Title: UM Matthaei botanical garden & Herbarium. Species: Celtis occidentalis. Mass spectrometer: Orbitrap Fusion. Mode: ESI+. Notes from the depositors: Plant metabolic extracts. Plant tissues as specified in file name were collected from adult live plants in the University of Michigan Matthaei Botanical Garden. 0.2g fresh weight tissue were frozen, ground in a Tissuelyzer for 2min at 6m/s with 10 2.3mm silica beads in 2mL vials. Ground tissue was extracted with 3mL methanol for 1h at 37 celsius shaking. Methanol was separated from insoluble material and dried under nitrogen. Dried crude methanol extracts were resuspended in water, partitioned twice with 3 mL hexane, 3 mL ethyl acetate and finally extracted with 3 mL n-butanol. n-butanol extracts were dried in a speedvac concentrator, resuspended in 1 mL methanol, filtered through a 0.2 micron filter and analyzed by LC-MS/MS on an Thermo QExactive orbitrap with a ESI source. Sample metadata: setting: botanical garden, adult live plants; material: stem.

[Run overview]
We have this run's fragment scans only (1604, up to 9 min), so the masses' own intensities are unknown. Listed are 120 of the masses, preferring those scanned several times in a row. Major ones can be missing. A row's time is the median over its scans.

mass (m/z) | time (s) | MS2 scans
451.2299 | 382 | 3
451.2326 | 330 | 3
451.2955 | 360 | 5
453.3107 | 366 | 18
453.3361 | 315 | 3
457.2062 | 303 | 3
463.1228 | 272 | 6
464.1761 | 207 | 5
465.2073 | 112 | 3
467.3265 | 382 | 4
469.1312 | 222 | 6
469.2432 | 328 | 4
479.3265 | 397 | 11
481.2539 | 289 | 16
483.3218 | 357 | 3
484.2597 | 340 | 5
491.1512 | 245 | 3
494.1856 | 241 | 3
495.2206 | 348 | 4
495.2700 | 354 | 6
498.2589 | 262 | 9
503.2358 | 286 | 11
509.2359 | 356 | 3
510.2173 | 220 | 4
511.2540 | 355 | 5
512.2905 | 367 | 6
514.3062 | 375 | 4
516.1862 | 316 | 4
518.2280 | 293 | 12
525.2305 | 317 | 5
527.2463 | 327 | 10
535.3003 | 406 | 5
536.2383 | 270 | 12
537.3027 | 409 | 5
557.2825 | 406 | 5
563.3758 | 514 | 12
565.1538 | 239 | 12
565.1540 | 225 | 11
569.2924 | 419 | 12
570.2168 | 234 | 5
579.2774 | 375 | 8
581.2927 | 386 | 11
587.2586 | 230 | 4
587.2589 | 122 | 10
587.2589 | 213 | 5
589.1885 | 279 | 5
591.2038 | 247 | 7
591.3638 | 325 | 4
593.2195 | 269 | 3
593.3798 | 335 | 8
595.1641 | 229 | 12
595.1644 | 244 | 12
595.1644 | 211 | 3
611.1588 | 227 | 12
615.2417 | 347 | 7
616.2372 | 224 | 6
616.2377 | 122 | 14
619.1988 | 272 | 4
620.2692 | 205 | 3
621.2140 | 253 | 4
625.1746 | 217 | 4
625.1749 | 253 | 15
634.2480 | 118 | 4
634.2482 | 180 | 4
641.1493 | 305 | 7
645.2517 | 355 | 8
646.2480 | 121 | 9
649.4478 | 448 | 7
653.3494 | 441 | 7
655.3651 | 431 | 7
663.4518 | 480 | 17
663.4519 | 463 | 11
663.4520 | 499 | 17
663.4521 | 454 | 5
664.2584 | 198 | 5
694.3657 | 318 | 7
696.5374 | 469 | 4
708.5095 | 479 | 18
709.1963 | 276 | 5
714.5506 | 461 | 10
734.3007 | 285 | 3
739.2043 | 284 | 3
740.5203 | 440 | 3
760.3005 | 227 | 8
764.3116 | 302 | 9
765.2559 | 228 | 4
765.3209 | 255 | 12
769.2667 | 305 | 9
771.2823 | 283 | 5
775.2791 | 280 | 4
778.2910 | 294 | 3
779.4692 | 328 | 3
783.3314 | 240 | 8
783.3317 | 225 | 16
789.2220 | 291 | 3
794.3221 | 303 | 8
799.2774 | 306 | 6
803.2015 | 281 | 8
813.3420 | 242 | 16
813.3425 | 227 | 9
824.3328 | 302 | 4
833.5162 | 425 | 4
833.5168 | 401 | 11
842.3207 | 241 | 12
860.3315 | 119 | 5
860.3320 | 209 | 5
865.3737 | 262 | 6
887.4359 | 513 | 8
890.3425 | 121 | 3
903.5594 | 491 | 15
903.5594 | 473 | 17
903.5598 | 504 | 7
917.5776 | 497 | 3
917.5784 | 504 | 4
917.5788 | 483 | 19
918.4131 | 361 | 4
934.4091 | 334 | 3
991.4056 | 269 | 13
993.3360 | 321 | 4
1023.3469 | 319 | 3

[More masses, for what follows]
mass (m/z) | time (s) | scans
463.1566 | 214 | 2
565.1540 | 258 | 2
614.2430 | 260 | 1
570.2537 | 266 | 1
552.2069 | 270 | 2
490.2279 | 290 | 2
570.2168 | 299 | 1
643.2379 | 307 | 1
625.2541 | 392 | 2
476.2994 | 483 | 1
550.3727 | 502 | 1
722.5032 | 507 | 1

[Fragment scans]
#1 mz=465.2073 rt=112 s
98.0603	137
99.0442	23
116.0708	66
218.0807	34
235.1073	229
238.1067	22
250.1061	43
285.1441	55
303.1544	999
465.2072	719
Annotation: Tentatively COC1=C(NC(CCC(N)=O)COC2OC(CO)C(O)C(O)C2O)CC(O)(CO)CC1=O or a related isomer (C19H32N2O11, [M+H]+). Estimated probability 0.51.
Assigned peaks:
98.0603 = C5H8NO+
116.0708 = C5H10NO2+
235.1073 = C12H15N2O3+
285.1441 = C13H21N2O5+ (C6H12O6 lost)
303.1544 = C13H23N2O6+ (C6H10O5 lost)
465.2072 = C19H33N2O11+ precursor
Chance of each structure for C19H32N2O11 [M+H]+:
COC1=C(NC(CCC(N)=O)COC2OC(CO)C(O)C(O)C2O)CC(O)(CO)CC1=O: 38%
COC1=C(NC(CCC(N)=O)COC2C(CO)OC(O)C(O)C2O)CC(O)(CO)CC1=O: 18%
COC1=C(NC(CO)CCC(N)=O)CC(CO)(OC2C(CO)OC(O)C(O)C2O)CC1=O: 3%
not listed: 41%

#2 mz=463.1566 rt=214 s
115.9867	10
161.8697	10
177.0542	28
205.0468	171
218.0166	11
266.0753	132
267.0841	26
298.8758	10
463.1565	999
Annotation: Tentatively COc1cc(C(O)C(CO)Oc2c(OC)cc(C(O)C(O)CO)cc2OC)ccc1O (C21H28O10, [M+Na]+). Estimated probability 0.59.
Assigned peaks:
177.0542 = C10H9O3+
205.0468 = C9H10NaO4+
266.0753 = C11H15NaO6+•
267.0841 = C11H16NaO6+ (C10H12O4 lost)
463.1565 = C21H28NaO10+ precursor
Chance of each structure for C21H28O10 [M+Na]+:
COc1cc(C(O)C(CO)Oc2c(OC)cc(C(O)C(O)CO)cc2OC)ccc1O: 59%
not listed: 41%

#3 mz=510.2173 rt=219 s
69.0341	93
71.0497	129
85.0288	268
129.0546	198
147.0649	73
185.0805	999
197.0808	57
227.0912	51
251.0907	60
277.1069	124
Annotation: Tentatively COc1cc(OC2OC(CO)C(O)C(O)C2OC2OC(C)C(O)C(O)C2O)cc(OC)c1OC or a related isomer (C21H32O13, [M+NH4]+). Estimated probability 0.52.
Assigned peaks:
69.0341 = C4H5O+
71.0497 = C4H7O+
85.0288 = C4H5O2+
129.0546 = C6H9O3+
147.0649 = C6H11O4+
185.0805 = C9H13O4+
197.0808 = C10H13O4+
227.0912 = C11H15O5+
251.0907 = C13H15O5+
277.1069 = C15H17O5+

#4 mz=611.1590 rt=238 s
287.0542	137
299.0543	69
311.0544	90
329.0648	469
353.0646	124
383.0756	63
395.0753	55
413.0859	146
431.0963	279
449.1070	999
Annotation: Level 2: C27H30O16 | [M+H]+ | O=c1cc(-c2ccc(O)c(O)c2)oc2c(C3OC(CO)C(O)C(O)C3OC3OC(CO)C(O)C(O)C3O)c(O)cc(O)c12 Isomers are not excluded.
Assigned peaks:
287.0542 = C15H11O6+
299.0543 = C16H11O6+
311.0544 = C17H11O6+
329.0648 = C17H13O7+
353.0646 = C19H13O7+
383.0756 = C20H15O8+
413.0859 = C21H17O9+ (C6H14O7 lost)
431.0963 = C21H19O10+ (C6H12O6 lost)
449.1070 = C21H21O11+ (C6H10O5 lost)

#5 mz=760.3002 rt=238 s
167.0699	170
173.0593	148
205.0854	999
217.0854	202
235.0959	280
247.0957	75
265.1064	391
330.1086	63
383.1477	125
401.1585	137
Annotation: C34H46O18, seen as [M+NH4]+. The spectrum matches Eleutheroside E, COc1cc(C2OCC3C(c4cc(OC)c(OC5OC(CO)C(O)C(O)C5O)c(OC)c4)OCC23)cc(OC)c1OC1OC(CO)C(O)C(O)C1O (MSI level 2). Regioisomers cannot be ruled out by MS2.
Assigned peaks:
167.0699 = C9H11O3+
173.0593 = C11H9O2+
205.0854 = C12H13O3+
217.0854 = C13H13O3+
235.0959 = C13H15O4+
247.0957 = C14H15O4+
265.1064 = C14H17O5+
383.1477 = C22H23O6+
401.1585 = C22H25O7+

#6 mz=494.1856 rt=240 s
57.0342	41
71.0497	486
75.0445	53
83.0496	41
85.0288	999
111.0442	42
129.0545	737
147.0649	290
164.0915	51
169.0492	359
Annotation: Tentatively COc1cc(C(=O)O)ccc1OC1OC(CO)C(O)C(O)C1OC1OC(C)C(O)C(O)C1O or a related isomer (C20H28O13, [M+NH4]+). Estimated probability 0.52. Class: Tannins.
Assigned peaks:
57.0342 = C3H5O+
71.0497 = C4H7O+
75.0445 = C3H7O2+
83.0496 = C5H7O+
85.0288 = C4H5O2+
111.0442 = C6H7O2+
129.0545 = C6H9O3+
147.0649 = C6H11O4+
164.0915 = C6H14NO4+
169.0492 = C8H9O4+

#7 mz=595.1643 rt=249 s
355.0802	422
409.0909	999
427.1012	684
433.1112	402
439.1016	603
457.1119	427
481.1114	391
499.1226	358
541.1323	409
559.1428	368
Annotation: Formula C27H30O15, ion [M+H]+. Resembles Vicenin 2 (O=c1cc(-c2ccc(O)cc2)oc2c(C3OC(CO)C(O)C(O)C3O)c(O)c(C3OC(CO)C(O)C(O)C3O)c(O)c12) but not peak for peak; possibly an isomer. The spectrum does not separate it from 5,7-dihydroxy-3-(4-hydroxyphenyl)-6,8-bis[3,4,5-trihydroxy-6-(hydroxymethyl)oxan-2-yl]chromen-4-one (O=c1c(-c2ccc(O)cc2)coc2c(C3OC(CO)C(O)C(O)C3O)c(O)c(C3OC(CO)C(O)C(O)C3O)c(O)c12).
Assigned peaks:
355.0802 = C19H15O7+
427.1012 = C22H19O9+ (C5H12O6 lost)
457.1119 = C23H21O10+ (C4H10O5 lost)
481.1114 = C25H21O10+
499.1226 = C25H23O11+
541.1323 = C27H25O12+ (3 H2O lost)
559.1428 = C27H27O13+ (2 H2O lost)

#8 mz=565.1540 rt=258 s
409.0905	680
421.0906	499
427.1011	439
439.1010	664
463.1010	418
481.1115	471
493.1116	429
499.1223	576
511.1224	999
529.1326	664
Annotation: Tentative: Schaftoside (C26H28O14, [M+H]+), O=c1cc(-c2ccc(O)cc2)oc2c(C3OCC(O)C(O)C3O)c(O)c(C3OC(CO)C(O)C(O)C3O)c(O)c12, or a close isomer. The spectrum does not separate it from Isoschaftoside (O=c1cc(-c2ccc(O)cc2)oc2c(C3OC(CO)C(O)C(O)C3O)c(O)c(C3OCC(O)C(O)C3O)c(O)c12).
Assigned peaks:
421.0906 = C23H17O8+
427.1011 = C22H19O9+ (C4H10O5 lost)
439.1010 = C23H19O9+
463.1010 = C25H19O9+
481.1115 = C25H21O10+
493.1116 = C26H21O10+
499.1223 = C25H23O11+
511.1224 = C26H23O11+ (3 H2O lost)
529.1326 = C26H25O12+ (2 H2O lost)

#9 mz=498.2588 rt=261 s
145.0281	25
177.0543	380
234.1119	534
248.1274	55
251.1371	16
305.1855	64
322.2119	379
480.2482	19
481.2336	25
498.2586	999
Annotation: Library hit: Di-feruloyl-spermidine; C27H35N3O6; [M+H]+; COc1cc(C=CC(=O)NCCCCNCCCNC(=O)C=Cc2ccc(O)c(OC)c2)ccc1O. Compound class: Benzenoids > Phenols.
Assigned peaks:
145.0281 = C9H5O2+
177.0543 = C10H9O3+ feruloyl acylium
234.1119 = C13H16NO3+ (piece *CCCNC(=O)C=Cc1ccc(O)c(OC)c1)
305.1855 = C17H25N2O3+ (C10H11NO3 lost)
322.2119 = C17H28N3O3+ (C10H8O3 lost)
498.2586 = C27H36N3O6+ precursor

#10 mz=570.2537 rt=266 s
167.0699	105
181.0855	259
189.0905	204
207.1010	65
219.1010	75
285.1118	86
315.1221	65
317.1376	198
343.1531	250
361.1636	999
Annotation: Tentatively COc1cc(C2Oc3c(OC)cc(CCCO)cc3C2COC2OC(CO)C(O)C(O)C2O)cc(OC)c1O or a related isomer (C27H36O12, [M+NH4]+). Estimated probability 0.52. Class: 2-arylbenzofuran flavonoids.
Assigned peaks:
167.0699 = C9H11O3+
181.0855 = C10H13O3+
189.0905 = C12H13O2+
207.1010 = C12H15O3+
219.1010 = C13H15O3+
285.1118 = C17H17O4+
315.1221 = C18H19O5+
317.1376 = C18H21O5+
343.1531 = C20H23O5+
361.1636 = C20H25O6+

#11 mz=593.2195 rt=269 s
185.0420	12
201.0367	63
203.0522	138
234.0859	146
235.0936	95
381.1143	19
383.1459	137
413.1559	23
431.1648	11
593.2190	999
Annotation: Tentatively Rourinoside, COc1cc(C(OC2OC(CO)C(O)C(O)C2O)C(CO)Oc2c(OC)cc(CCCO)cc2OC)ccc1O or a related isomer (C27H38O13, [M+Na]+). Estimated probability 0.52. Class: Lignan glycosides.
Assigned peaks:
185.0420 = C6H10NaO5+
201.0367 = C6H10NaO6+
203.0522 = C6H12NaO6+
234.0859 = C11H15NaO4+•
235.0936 = C11H16NaO4+
381.1143 = C16H22NaO9+
383.1459 = C20H24NaO6+
413.1559 = C21H26NaO7+ (C6H12O6 lost)
593.2190 = C27H38NaO13+ precursor
Chance of each structure for C27H38O13 [M+Na]+:
Rourinoside, COc1cc(C(OC2OC(CO)C(O)C(O)C2O)C(CO)Oc2c(OC)cc(CCCO)cc2OC)ccc1O: 42%
not listed: 58%

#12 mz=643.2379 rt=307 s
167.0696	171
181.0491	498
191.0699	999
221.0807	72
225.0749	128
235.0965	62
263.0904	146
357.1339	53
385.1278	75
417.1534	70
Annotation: Formula C33H38O13, ion [M+H]+. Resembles HDPP-syringaresinol (COc1cc(C(=O)C(CO)Oc2c(OC)cc(C3OCC4C(c5cc(OC)c(O)c(OC)c5)OCC34)cc2OC)cc(OC)c1O) but not peak for peak; possibly an isomer.
Assigned peaks:
167.0696 = C9H11O3+
181.0491 = C9H9O4+
191.0699 = C11H11O3+
225.0749 = C11H13O5+
235.0965 = C13H15O4+
263.0904 = C14H15O5+
357.1339 = C20H21O6+
385.1278 = C21H21O7+
417.1534 = C22H25O8+

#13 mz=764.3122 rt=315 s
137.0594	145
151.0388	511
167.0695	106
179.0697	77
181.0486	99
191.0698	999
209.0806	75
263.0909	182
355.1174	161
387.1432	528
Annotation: Tentatively COc1cc(C2OC(c3cc(OC)c(OC(CO)C(O)c4ccc(OC5OC(CO)C(O)C(O)C5O)c(OC)c4)c(OC)c3)C3COCC23)ccc1O or a related isomer (C37H46O16, [M+NH4]+). Estimated probability 0.52. Class: Lignan glycosides.
Assigned peaks:
137.0594 = C8H9O2+
151.0388 = C8H7O3+
167.0695 = C9H11O3+
179.0697 = C10H11O3+
191.0698 = C11H11O3+
209.0806 = C11H13O4+
263.0909 = C14H15O5+
355.1174 = C20H19O6+
387.1432 = C21H23O7+

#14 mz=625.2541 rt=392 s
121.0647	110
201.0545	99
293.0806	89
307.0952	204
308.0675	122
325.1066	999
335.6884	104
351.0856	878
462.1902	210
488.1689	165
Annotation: [M+H]+ of C36H36N2O8; probably Grossamide or its isomer, COc1cc(C2Oc3c(OC)cc(C=CC(=O)NCCc4ccc(O)cc4)cc3C2C(=O)NCCc2ccc(O)cc2)ccc1O or a near isomer. Estimated probability 0.86. Class: 2-arylbenzofuran flavonoids.
Assigned peaks:
121.0647 = C8H9O+
201.0545 = C12H9O3+
293.0806 = C18H13O4+
308.0675 = C18H12O5+•
325.1066 = C19H17O5+
351.0856 = C20H15O6+
462.1902 = C27H28NO6+ (C9H9NO2 lost)
488.1689 = C28H26NO7+ (C8H11NO lost)
Chance of each structure for C36H36N2O8 [M+H]+:
Grossamide or its isomer, COc1cc(C2Oc3c(OC)cc(C=CC(=O)NCCc4ccc(O)cc4)cc3C2C(=O)NCCc2ccc(O)cc2)ccc1O: 36%
COc1cc(C=C(C(=O)NCCc2ccc(O)cc2)C(=Cc2ccc(O)c(OC)c2)C(=O)NCCc2ccc(O)cc2)ccc1O: 5%
COc1cc(O)cc(C2Oc3c(OC)cc(C=CC(=O)NCCc4ccc(O)cc4)cc3C2C(=O)NCCc2ccc(O)cc2)c1: 3%
not listed: 56%

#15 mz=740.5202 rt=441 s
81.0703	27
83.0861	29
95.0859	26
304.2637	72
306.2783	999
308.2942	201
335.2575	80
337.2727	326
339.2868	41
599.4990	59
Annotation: Tentatively LNAPE 18:2/N-18:2, CCCCCC=CCC=CCCCCCCCC(=O)NCCOP(=O)(O)OCC(O)COC(=O)CCCCCCCC=CCC=CCCCCC or a related isomer (C41H74NO8P, [M+H]+). Estimated probability 0.70. Class: Glycerophospholipids.
Assigned peaks:
304.2637 = C20H34NO+
306.2783 = C20H36NO+
308.2942 = C20H38NO+
335.2575 = C21H35O3+
337.2727 = C21H37O3+

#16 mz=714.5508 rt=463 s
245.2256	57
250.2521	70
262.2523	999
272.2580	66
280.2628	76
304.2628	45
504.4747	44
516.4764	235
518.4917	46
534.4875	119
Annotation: A weak lead: HexCer 34:2;O3, C40H75NO9, [M+H]+. Estimated probability 0.63.
Assigned peaks:
245.2256 = C18H29+
250.2521 = C17H32N+
262.2523 = C18H32N+
272.2580 = C16H34NO2+
280.2628 = C18H34NO+
304.2628 = C20H34NO+
516.4764 = C34H62NO2+ (C6H14O7 lost)
518.4917 = C34H64NO2+ (C6H12O7 lost)
534.4875 = C34H64NO3+ (C6H12O6 lost)

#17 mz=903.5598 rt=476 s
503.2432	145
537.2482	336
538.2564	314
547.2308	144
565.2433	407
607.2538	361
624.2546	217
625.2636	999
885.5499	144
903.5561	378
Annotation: Tentatively C=Cc1c(C)c2cc3nc(c4c5nc(cc6[nH]c(cc1[nH]2)c(C)c6CC)C(C)=C5C(=O)OC4(O)C(=O)OC)C(CCC(=O)OCC=C(C)CCCC(C)CCCC(C)CCCC(C)C)C3C or a related isomer (C55H74N4O7, [M+H]+). Estimated probability 0.62. Class: Tetrapyrroles and derivatives.
Assigned peaks:
537.2482 = C32H33N4O4+
538.2564 = C29H36N3O7+
547.2308 = C30H33N3O7+•
565.2433 = C33H33N4O5+
607.2538 = C35H35N4O6+
625.2636 = C35H37N4O7+
885.5499 = C55H73N4O6+ (H2O lost)
903.5561 = C55H75N4O7+ precursor

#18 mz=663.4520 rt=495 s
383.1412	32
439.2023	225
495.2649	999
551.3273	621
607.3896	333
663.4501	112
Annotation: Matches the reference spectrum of Tris(2,4-di-tert-butylphenyl)phosphate. Formula C42H63O4P, ion [M+H]+, structure CC(C)(C)c1ccc(OP(=O)(Oc2ccc(C(C)(C)C)cc2C(C)(C)C)Oc2ccc(C(C)(C)C)cc2C(C)(C)C)c(C(C)(C)C)c1. Compound class: Organic phosphoric acids and derivatives.
Assigned peaks:
383.1412 = C22H24O4P+
439.2023 = C26H32O4P+
495.2649 = C30H40O4P+ (C12H24 lost)
551.3273 = C34H48O4P+ (C8H16 lost)
607.3896 = C38H56O4P+ (C4H8 lost)
663.4501 = C42H64O4P+ precursor

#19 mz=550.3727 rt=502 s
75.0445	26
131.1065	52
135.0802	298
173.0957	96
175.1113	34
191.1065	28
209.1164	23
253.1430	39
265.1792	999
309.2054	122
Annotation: Tentatively CCCCOCCOCC(O)COc1ccc(C(C)(C)c2ccc(OCC(O)COCCCC)cc2)cc1 (C31H48O7, [M+NH4]+). Estimated probability 0.65. Class: Benzene and substituted derivatives.
Assigned peaks:
131.1065 = C7H15O2+
135.0802 = C9H11O+
173.0957 = C12H13O+
265.1792 = C16H25O3+
309.2054 = C18H29O4+
Chance of each structure for C31H48O7 [M+NH4]+:
CCCCOCCOCC(O)COc1ccc(C(C)(C)c2ccc(OCC(O)COCCCC)cc2)cc1: 65%
CC(C)COCCOCC(O)COc1ccc(C(C)(C)c2ccc(OCC(O)COCC(C)C)cc2)cc1 (in silico): 3%
not listed: 32%

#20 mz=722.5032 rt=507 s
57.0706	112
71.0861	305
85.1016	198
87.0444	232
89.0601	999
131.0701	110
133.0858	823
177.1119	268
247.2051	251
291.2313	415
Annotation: Tentatively CCCCCCCCCc1ccc(OCCOCCOCCOCCOCCOCCOCCOCCOCCOCCOCCO)cc1 or a related isomer (C37H68O12, [M+NH4]+). Estimated probability 0.52. Class: Phenol ethers.
Assigned peaks:
57.0706 = C4H9+
71.0861 = C5H11+
85.1016 = C6H13+
87.0444 = C4H7O2+
89.0601 = C4H9O2+
131.0701 = C6H11O3+
133.0858 = C6H13O3+
177.1119 = C8H17O4+
247.2051 = C17H27O+
291.2313 = C19H31O2+
Chance of each structure for C37H68O12 [M+NH4]+:
CCCCCCCCCc1ccc(OCCOCCOCCOCCOCCOCCOCCOCCOCCOCCOCCO)cc1: 37%
CCCCCCC(C)(C)c1ccc(OCCOCCOCCOCCOCCOCCOCCOCCOCCOCCOCCO)cc1: 11%
CCC(C)CCC(CC)c1ccc(OCCOCCOCCOCCOCCOCCOCCOCCOCCOCCOCCO)cc1: 6%
not listed: 46%

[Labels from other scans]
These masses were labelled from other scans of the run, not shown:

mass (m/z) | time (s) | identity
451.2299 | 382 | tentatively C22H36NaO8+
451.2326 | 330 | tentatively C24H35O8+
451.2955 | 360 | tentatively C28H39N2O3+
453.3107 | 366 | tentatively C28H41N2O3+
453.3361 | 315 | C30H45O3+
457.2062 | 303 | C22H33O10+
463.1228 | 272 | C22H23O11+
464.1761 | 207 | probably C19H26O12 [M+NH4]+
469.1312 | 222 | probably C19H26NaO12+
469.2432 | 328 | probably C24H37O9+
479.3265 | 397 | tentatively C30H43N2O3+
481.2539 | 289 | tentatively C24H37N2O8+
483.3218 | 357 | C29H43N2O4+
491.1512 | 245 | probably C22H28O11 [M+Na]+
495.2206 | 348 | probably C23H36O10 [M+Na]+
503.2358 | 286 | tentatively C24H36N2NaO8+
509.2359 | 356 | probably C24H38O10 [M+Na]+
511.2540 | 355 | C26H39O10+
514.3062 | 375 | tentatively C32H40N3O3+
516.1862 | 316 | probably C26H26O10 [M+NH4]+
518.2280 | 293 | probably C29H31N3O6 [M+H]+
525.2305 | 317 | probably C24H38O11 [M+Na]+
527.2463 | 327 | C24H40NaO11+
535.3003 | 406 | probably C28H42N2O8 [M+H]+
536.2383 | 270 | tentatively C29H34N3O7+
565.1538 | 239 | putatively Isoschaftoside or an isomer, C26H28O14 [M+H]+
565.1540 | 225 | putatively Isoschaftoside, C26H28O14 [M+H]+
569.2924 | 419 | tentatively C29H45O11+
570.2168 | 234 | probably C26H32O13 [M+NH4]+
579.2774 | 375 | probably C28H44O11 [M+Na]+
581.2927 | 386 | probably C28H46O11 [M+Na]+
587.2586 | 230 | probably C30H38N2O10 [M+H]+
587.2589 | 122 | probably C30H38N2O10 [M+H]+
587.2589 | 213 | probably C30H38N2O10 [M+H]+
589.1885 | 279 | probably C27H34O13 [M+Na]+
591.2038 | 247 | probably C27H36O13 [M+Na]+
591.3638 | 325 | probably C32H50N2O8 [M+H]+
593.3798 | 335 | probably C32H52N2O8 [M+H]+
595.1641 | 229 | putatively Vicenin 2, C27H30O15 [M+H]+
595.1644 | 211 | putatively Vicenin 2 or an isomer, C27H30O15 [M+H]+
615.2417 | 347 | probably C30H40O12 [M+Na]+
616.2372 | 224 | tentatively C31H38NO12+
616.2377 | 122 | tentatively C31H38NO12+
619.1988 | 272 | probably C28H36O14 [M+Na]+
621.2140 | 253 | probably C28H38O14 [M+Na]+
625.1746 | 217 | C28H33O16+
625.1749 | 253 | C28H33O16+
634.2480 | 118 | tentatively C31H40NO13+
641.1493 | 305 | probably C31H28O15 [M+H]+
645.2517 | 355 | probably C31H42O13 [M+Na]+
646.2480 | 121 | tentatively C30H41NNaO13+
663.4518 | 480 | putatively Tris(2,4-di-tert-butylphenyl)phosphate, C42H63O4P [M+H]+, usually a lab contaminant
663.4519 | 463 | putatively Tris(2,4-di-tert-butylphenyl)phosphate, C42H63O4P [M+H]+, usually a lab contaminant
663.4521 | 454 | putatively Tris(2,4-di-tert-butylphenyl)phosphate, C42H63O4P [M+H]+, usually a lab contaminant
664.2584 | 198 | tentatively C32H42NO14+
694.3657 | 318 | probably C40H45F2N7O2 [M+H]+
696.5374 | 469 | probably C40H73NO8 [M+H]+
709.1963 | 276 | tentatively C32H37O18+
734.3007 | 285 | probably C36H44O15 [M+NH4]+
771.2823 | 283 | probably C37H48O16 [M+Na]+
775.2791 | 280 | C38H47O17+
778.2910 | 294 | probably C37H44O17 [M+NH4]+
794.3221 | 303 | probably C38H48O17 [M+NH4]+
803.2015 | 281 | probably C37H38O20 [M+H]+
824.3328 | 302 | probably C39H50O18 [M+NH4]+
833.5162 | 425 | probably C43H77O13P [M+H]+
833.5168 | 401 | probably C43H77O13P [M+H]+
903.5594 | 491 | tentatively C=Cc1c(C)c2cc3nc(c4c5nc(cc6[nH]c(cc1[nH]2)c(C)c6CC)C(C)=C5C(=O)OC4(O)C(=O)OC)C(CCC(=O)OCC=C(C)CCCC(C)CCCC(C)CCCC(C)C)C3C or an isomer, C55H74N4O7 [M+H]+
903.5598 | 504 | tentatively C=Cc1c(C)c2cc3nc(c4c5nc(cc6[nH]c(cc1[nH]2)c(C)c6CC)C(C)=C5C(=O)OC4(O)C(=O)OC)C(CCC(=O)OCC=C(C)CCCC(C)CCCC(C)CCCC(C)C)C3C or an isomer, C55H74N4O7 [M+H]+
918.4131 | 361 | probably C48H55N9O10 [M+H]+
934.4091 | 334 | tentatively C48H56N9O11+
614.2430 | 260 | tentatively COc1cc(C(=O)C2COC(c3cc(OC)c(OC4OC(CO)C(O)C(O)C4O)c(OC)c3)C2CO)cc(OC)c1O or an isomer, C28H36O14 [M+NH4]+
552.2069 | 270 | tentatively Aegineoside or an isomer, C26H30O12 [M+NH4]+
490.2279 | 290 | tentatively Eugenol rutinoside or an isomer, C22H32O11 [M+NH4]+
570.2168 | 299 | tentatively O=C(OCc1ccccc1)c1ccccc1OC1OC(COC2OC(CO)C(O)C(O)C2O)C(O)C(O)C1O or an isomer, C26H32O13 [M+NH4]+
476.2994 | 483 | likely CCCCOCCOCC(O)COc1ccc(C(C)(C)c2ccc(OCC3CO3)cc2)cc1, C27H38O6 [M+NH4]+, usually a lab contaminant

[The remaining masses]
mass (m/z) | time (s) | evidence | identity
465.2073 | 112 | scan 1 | tentatively COC1=C(NC(CCC(N)=O)COC2OC(CO)C(O)C(O)C2O)CC(O)(CO)CC1=O or an isomer, C19H32N2O11 [M+H]+
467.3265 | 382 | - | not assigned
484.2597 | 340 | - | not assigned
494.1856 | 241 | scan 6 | tentatively COc1cc(C(=O)O)ccc1OC1OC(CO)C(O)C(O)C1OC1OC(C)C(O)C(O)C1O or an isomer, C20H28O13 [M+NH4]+
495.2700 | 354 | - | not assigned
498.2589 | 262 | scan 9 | putatively Di-feruloyl-spermidine, C27H35N3O6 [M+H]+
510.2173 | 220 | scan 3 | tentatively COc1cc(OC2OC(CO)C(O)C(O)C2OC2OC(C)C(O)C(O)C2O)cc(OC)c1OC or an isomer, C21H32O13 [M+NH4]+
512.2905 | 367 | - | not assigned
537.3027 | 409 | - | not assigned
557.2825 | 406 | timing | probably [M+Na]+ of the molecule that gives 535.3003 (C28H42N2O8)
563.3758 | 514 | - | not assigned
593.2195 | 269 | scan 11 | tentatively Rourinoside or an isomer, C27H38O13 [M+Na]+
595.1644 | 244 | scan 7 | tentatively Vicenin 2 or an isomer, C27H30O15 [M+H]+
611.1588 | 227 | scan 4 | putatively O=c1cc(-c2ccc(O)c(O)c2)oc2c(C3OC(CO)C(O)C(O)C3OC3OC(CO)C(O)C(O)C3O)c(O)cc(O)c12 or an isomer, C27H30O16 [M+H]+
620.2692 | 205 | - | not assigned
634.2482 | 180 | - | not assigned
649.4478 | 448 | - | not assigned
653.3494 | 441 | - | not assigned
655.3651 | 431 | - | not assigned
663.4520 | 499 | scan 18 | putatively Tris(2,4-di-tert-butylphenyl)phosphate, C42H63O4P [M+H]+, usually a lab contaminant
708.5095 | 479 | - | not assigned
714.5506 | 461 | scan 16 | tentatively HexCer 34:2;O3, C40H75NO9 [M+H]+
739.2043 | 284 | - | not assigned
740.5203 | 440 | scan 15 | tentatively LNAPE 18:2/N-18:2 or an isomer, C41H74NO8P [M+H]+
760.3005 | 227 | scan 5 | putatively Eleutheroside E or an isomer, C34H46O18 [M+NH4]+
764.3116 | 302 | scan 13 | tentatively COc1cc(C2OC(c3cc(OC)c(OC(CO)C(O)c4ccc(OC5OC(CO)C(O)C(O)C5O)c(OC)c4)c(OC)c3)C3COCC23)ccc1O or an isomer, C37H46O16 [M+NH4]+
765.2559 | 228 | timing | probably [M+Na]+ of the molecule that gives 760.3005 (putatively Eleutheroside E or an isomer)
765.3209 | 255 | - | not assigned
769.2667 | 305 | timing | probably [M+Na]+ of the molecule that gives 764.3116 (C37H46O16)
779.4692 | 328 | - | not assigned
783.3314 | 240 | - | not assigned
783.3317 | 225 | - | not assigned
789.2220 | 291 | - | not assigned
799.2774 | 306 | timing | probably [M+Na]+ of the molecule that gives 794.3221 (C38H48O17)
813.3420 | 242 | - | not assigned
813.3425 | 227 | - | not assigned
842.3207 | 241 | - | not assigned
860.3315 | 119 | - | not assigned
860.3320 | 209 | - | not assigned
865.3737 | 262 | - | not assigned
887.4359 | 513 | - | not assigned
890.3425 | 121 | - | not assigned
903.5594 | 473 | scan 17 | tentatively C=Cc1c(C)c2cc3nc(c4c5nc(cc6[nH]c(cc1[nH]2)c(C)c6CC)C(C)=C5C(=O)OC4(O)C(=O)OC)C(CCC(=O)OCC=C(C)CCCC(C)CCCC(C)CCCC(C)C)C3C or an isomer, C55H74N4O7 [M+H]+
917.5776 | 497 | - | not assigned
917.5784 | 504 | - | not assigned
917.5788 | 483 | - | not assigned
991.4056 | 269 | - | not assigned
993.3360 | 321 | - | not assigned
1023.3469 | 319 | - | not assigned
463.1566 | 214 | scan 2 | tentatively COc1cc(C(O)C(CO)Oc2c(OC)cc(C(O)C(O)CO)cc2OC)ccc1O, C21H28O10 [M+Na]+
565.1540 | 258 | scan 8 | tentatively Schaftoside or an isomer, C26H28O14 [M+H]+
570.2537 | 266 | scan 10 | tentatively COc1cc(C2Oc3c(OC)cc(CCCO)cc3C2COC2OC(CO)C(O)C(O)C2O)cc(OC)c1O or an isomer, C27H36O12 [M+NH4]+
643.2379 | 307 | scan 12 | tentatively HDPP-syringaresinol or an isomer, C33H38O13 [M+H]+
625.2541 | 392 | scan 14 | likely Grossamide or its isomer, C36H36N2O8 [M+H]+
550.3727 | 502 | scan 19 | tentatively CCCCOCCOCC(O)COc1ccc(C(C)(C)c2ccc(OCC(O)COCCCC)cc2)cc1, C31H48O7 [M+NH4]+, usually a lab contaminant
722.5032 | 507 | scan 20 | tentatively CCCCCCCCCc1ccc(OCCOCCOCCOCCOCCOCCOCCOCCOCCOCCOCCO)cc1 or an isomer, C37H68O12 [M+NH4]+, usually a lab contaminant

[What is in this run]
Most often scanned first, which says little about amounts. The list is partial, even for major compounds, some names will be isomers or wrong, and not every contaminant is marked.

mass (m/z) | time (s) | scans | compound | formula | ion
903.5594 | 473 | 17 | tentatively C=Cc1c(C)c2cc3nc(c4c5nc(cc6[nH]c(cc1[nH]2)c(C)c6CC)C(C)=C5C(=O)OC4(O)C(=O)OC)C(CCC(=O)OCC=C(C)CCCC(C)CCCC(C)CCCC(C)C)C3C or an isomer | C55H74N4O7 | [M+H]+
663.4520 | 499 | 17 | putatively Tris(2,4-di-tert-butylphenyl)phosphate, usually a lab contaminant | C42H63O4P | [M+H]+
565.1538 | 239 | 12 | putatively Isoschaftoside or an isomer | C26H28O14 | [M+H]+
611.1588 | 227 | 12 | putatively O=c1cc(-c2ccc(O)c(O)c2)oc2c(C3OC(CO)C(O)C(O)C3OC3OC(CO)C(O)C(O)C3O)c(O)cc(O)c12 or an isomer | C27H30O16 | [M+H]+
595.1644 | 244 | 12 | tentatively Vicenin 2 or an isomer | C27H30O15 | [M+H]+
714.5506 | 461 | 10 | tentatively HexCer 34:2;O3 | C40H75NO9 | [M+H]+
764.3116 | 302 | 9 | tentatively COc1cc(C2OC(c3cc(OC)c(OC(CO)C(O)c4ccc(OC5OC(CO)C(O)C(O)C5O)c(OC)c4)c(OC)c3)C3COCC23)ccc1O or an isomer | C37H46O16 | [M+NH4]+
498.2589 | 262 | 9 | putatively Di-feruloyl-spermidine | C27H35N3O6 | [M+H]+
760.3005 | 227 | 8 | putatively Eleutheroside E or an isomer | C34H46O18 | [M+NH4]+
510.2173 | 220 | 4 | tentatively COc1cc(OC2OC(CO)C(O)C(O)C2OC2OC(C)C(O)C(O)C2O)cc(OC)c1OC or an isomer | C21H32O13 | [M+NH4]+
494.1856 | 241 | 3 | tentatively COc1cc(C(=O)O)ccc1OC1OC(CO)C(O)C(O)C1OC1OC(C)C(O)C(O)C1O or an isomer | C20H28O13 | [M+NH4]+
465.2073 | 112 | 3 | tentatively COC1=C(NC(CCC(N)=O)COC2OC(CO)C(O)C(O)C2O)CC(O)(CO)CC1=O or an isomer | C19H32N2O11 | [M+H]+
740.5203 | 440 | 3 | tentatively LNAPE 18:2/N-18:2 or an isomer | C41H74NO8P | [M+H]+
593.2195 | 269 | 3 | tentatively Rourinoside or an isomer | C27H38O13 | [M+Na]+
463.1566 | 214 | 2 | tentatively COc1cc(C(O)C(CO)Oc2c(OC)cc(C(O)C(O)CO)cc2OC)ccc1O | C21H28O10 | [M+Na]+
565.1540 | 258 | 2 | tentatively Schaftoside or an isomer | C26H28O14 | [M+H]+
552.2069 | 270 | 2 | tentatively Aegineoside or an isomer | C26H30O12 | [M+NH4]+
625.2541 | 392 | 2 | likely Grossamide or its isomer | C36H36N2O8 | [M+H]+
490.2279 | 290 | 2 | tentatively Eugenol rutinoside or an isomer | C22H32O11 | [M+NH4]+
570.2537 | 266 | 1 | tentatively COc1cc(C2Oc3c(OC)cc(CCCO)cc3C2COC2OC(CO)C(O)C(O)C2O)cc(OC)c1O or an isomer | C27H36O12 | [M+NH4]+
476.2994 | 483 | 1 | likely CCCCOCCOCC(O)COc1ccc(C(C)(C)c2ccc(OCC3CO3)cc2)cc1, usually a lab contaminant | C27H38O6 | [M+NH4]+
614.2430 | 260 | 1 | tentatively COc1cc(C(=O)C2COC(c3cc(OC)c(OC4OC(CO)C(O)C(O)C4O)c(OC)c3)C2CO)cc(OC)c1O or an isomer | C28H36O14 | [M+NH4]+
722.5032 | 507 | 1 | tentatively CCCCCCCCCc1ccc(OCCOCCOCCOCCOCCOCCOCCOCCOCCOCCOCCO)cc1 or an isomer, usually a lab contaminant | C37H68O12 | [M+NH4]+
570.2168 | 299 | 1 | tentatively O=C(OCc1ccccc1)c1ccccc1OC1OC(COC2OC(CO)C(O)C(O)C2O)C(O)C(O)C1O or an isomer | C26H32O13 | [M+NH4]+
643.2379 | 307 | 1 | tentatively HDPP-syringaresinol or an isomer | C33H38O13 | [M+H]+
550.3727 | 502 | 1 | tentatively CCCCOCCOCC(O)COc1ccc(C(C)(C)c2ccc(OCC(O)COCCCC)cc2)cc1, usually a lab contaminant | C31H48O7 | [M+NH4]+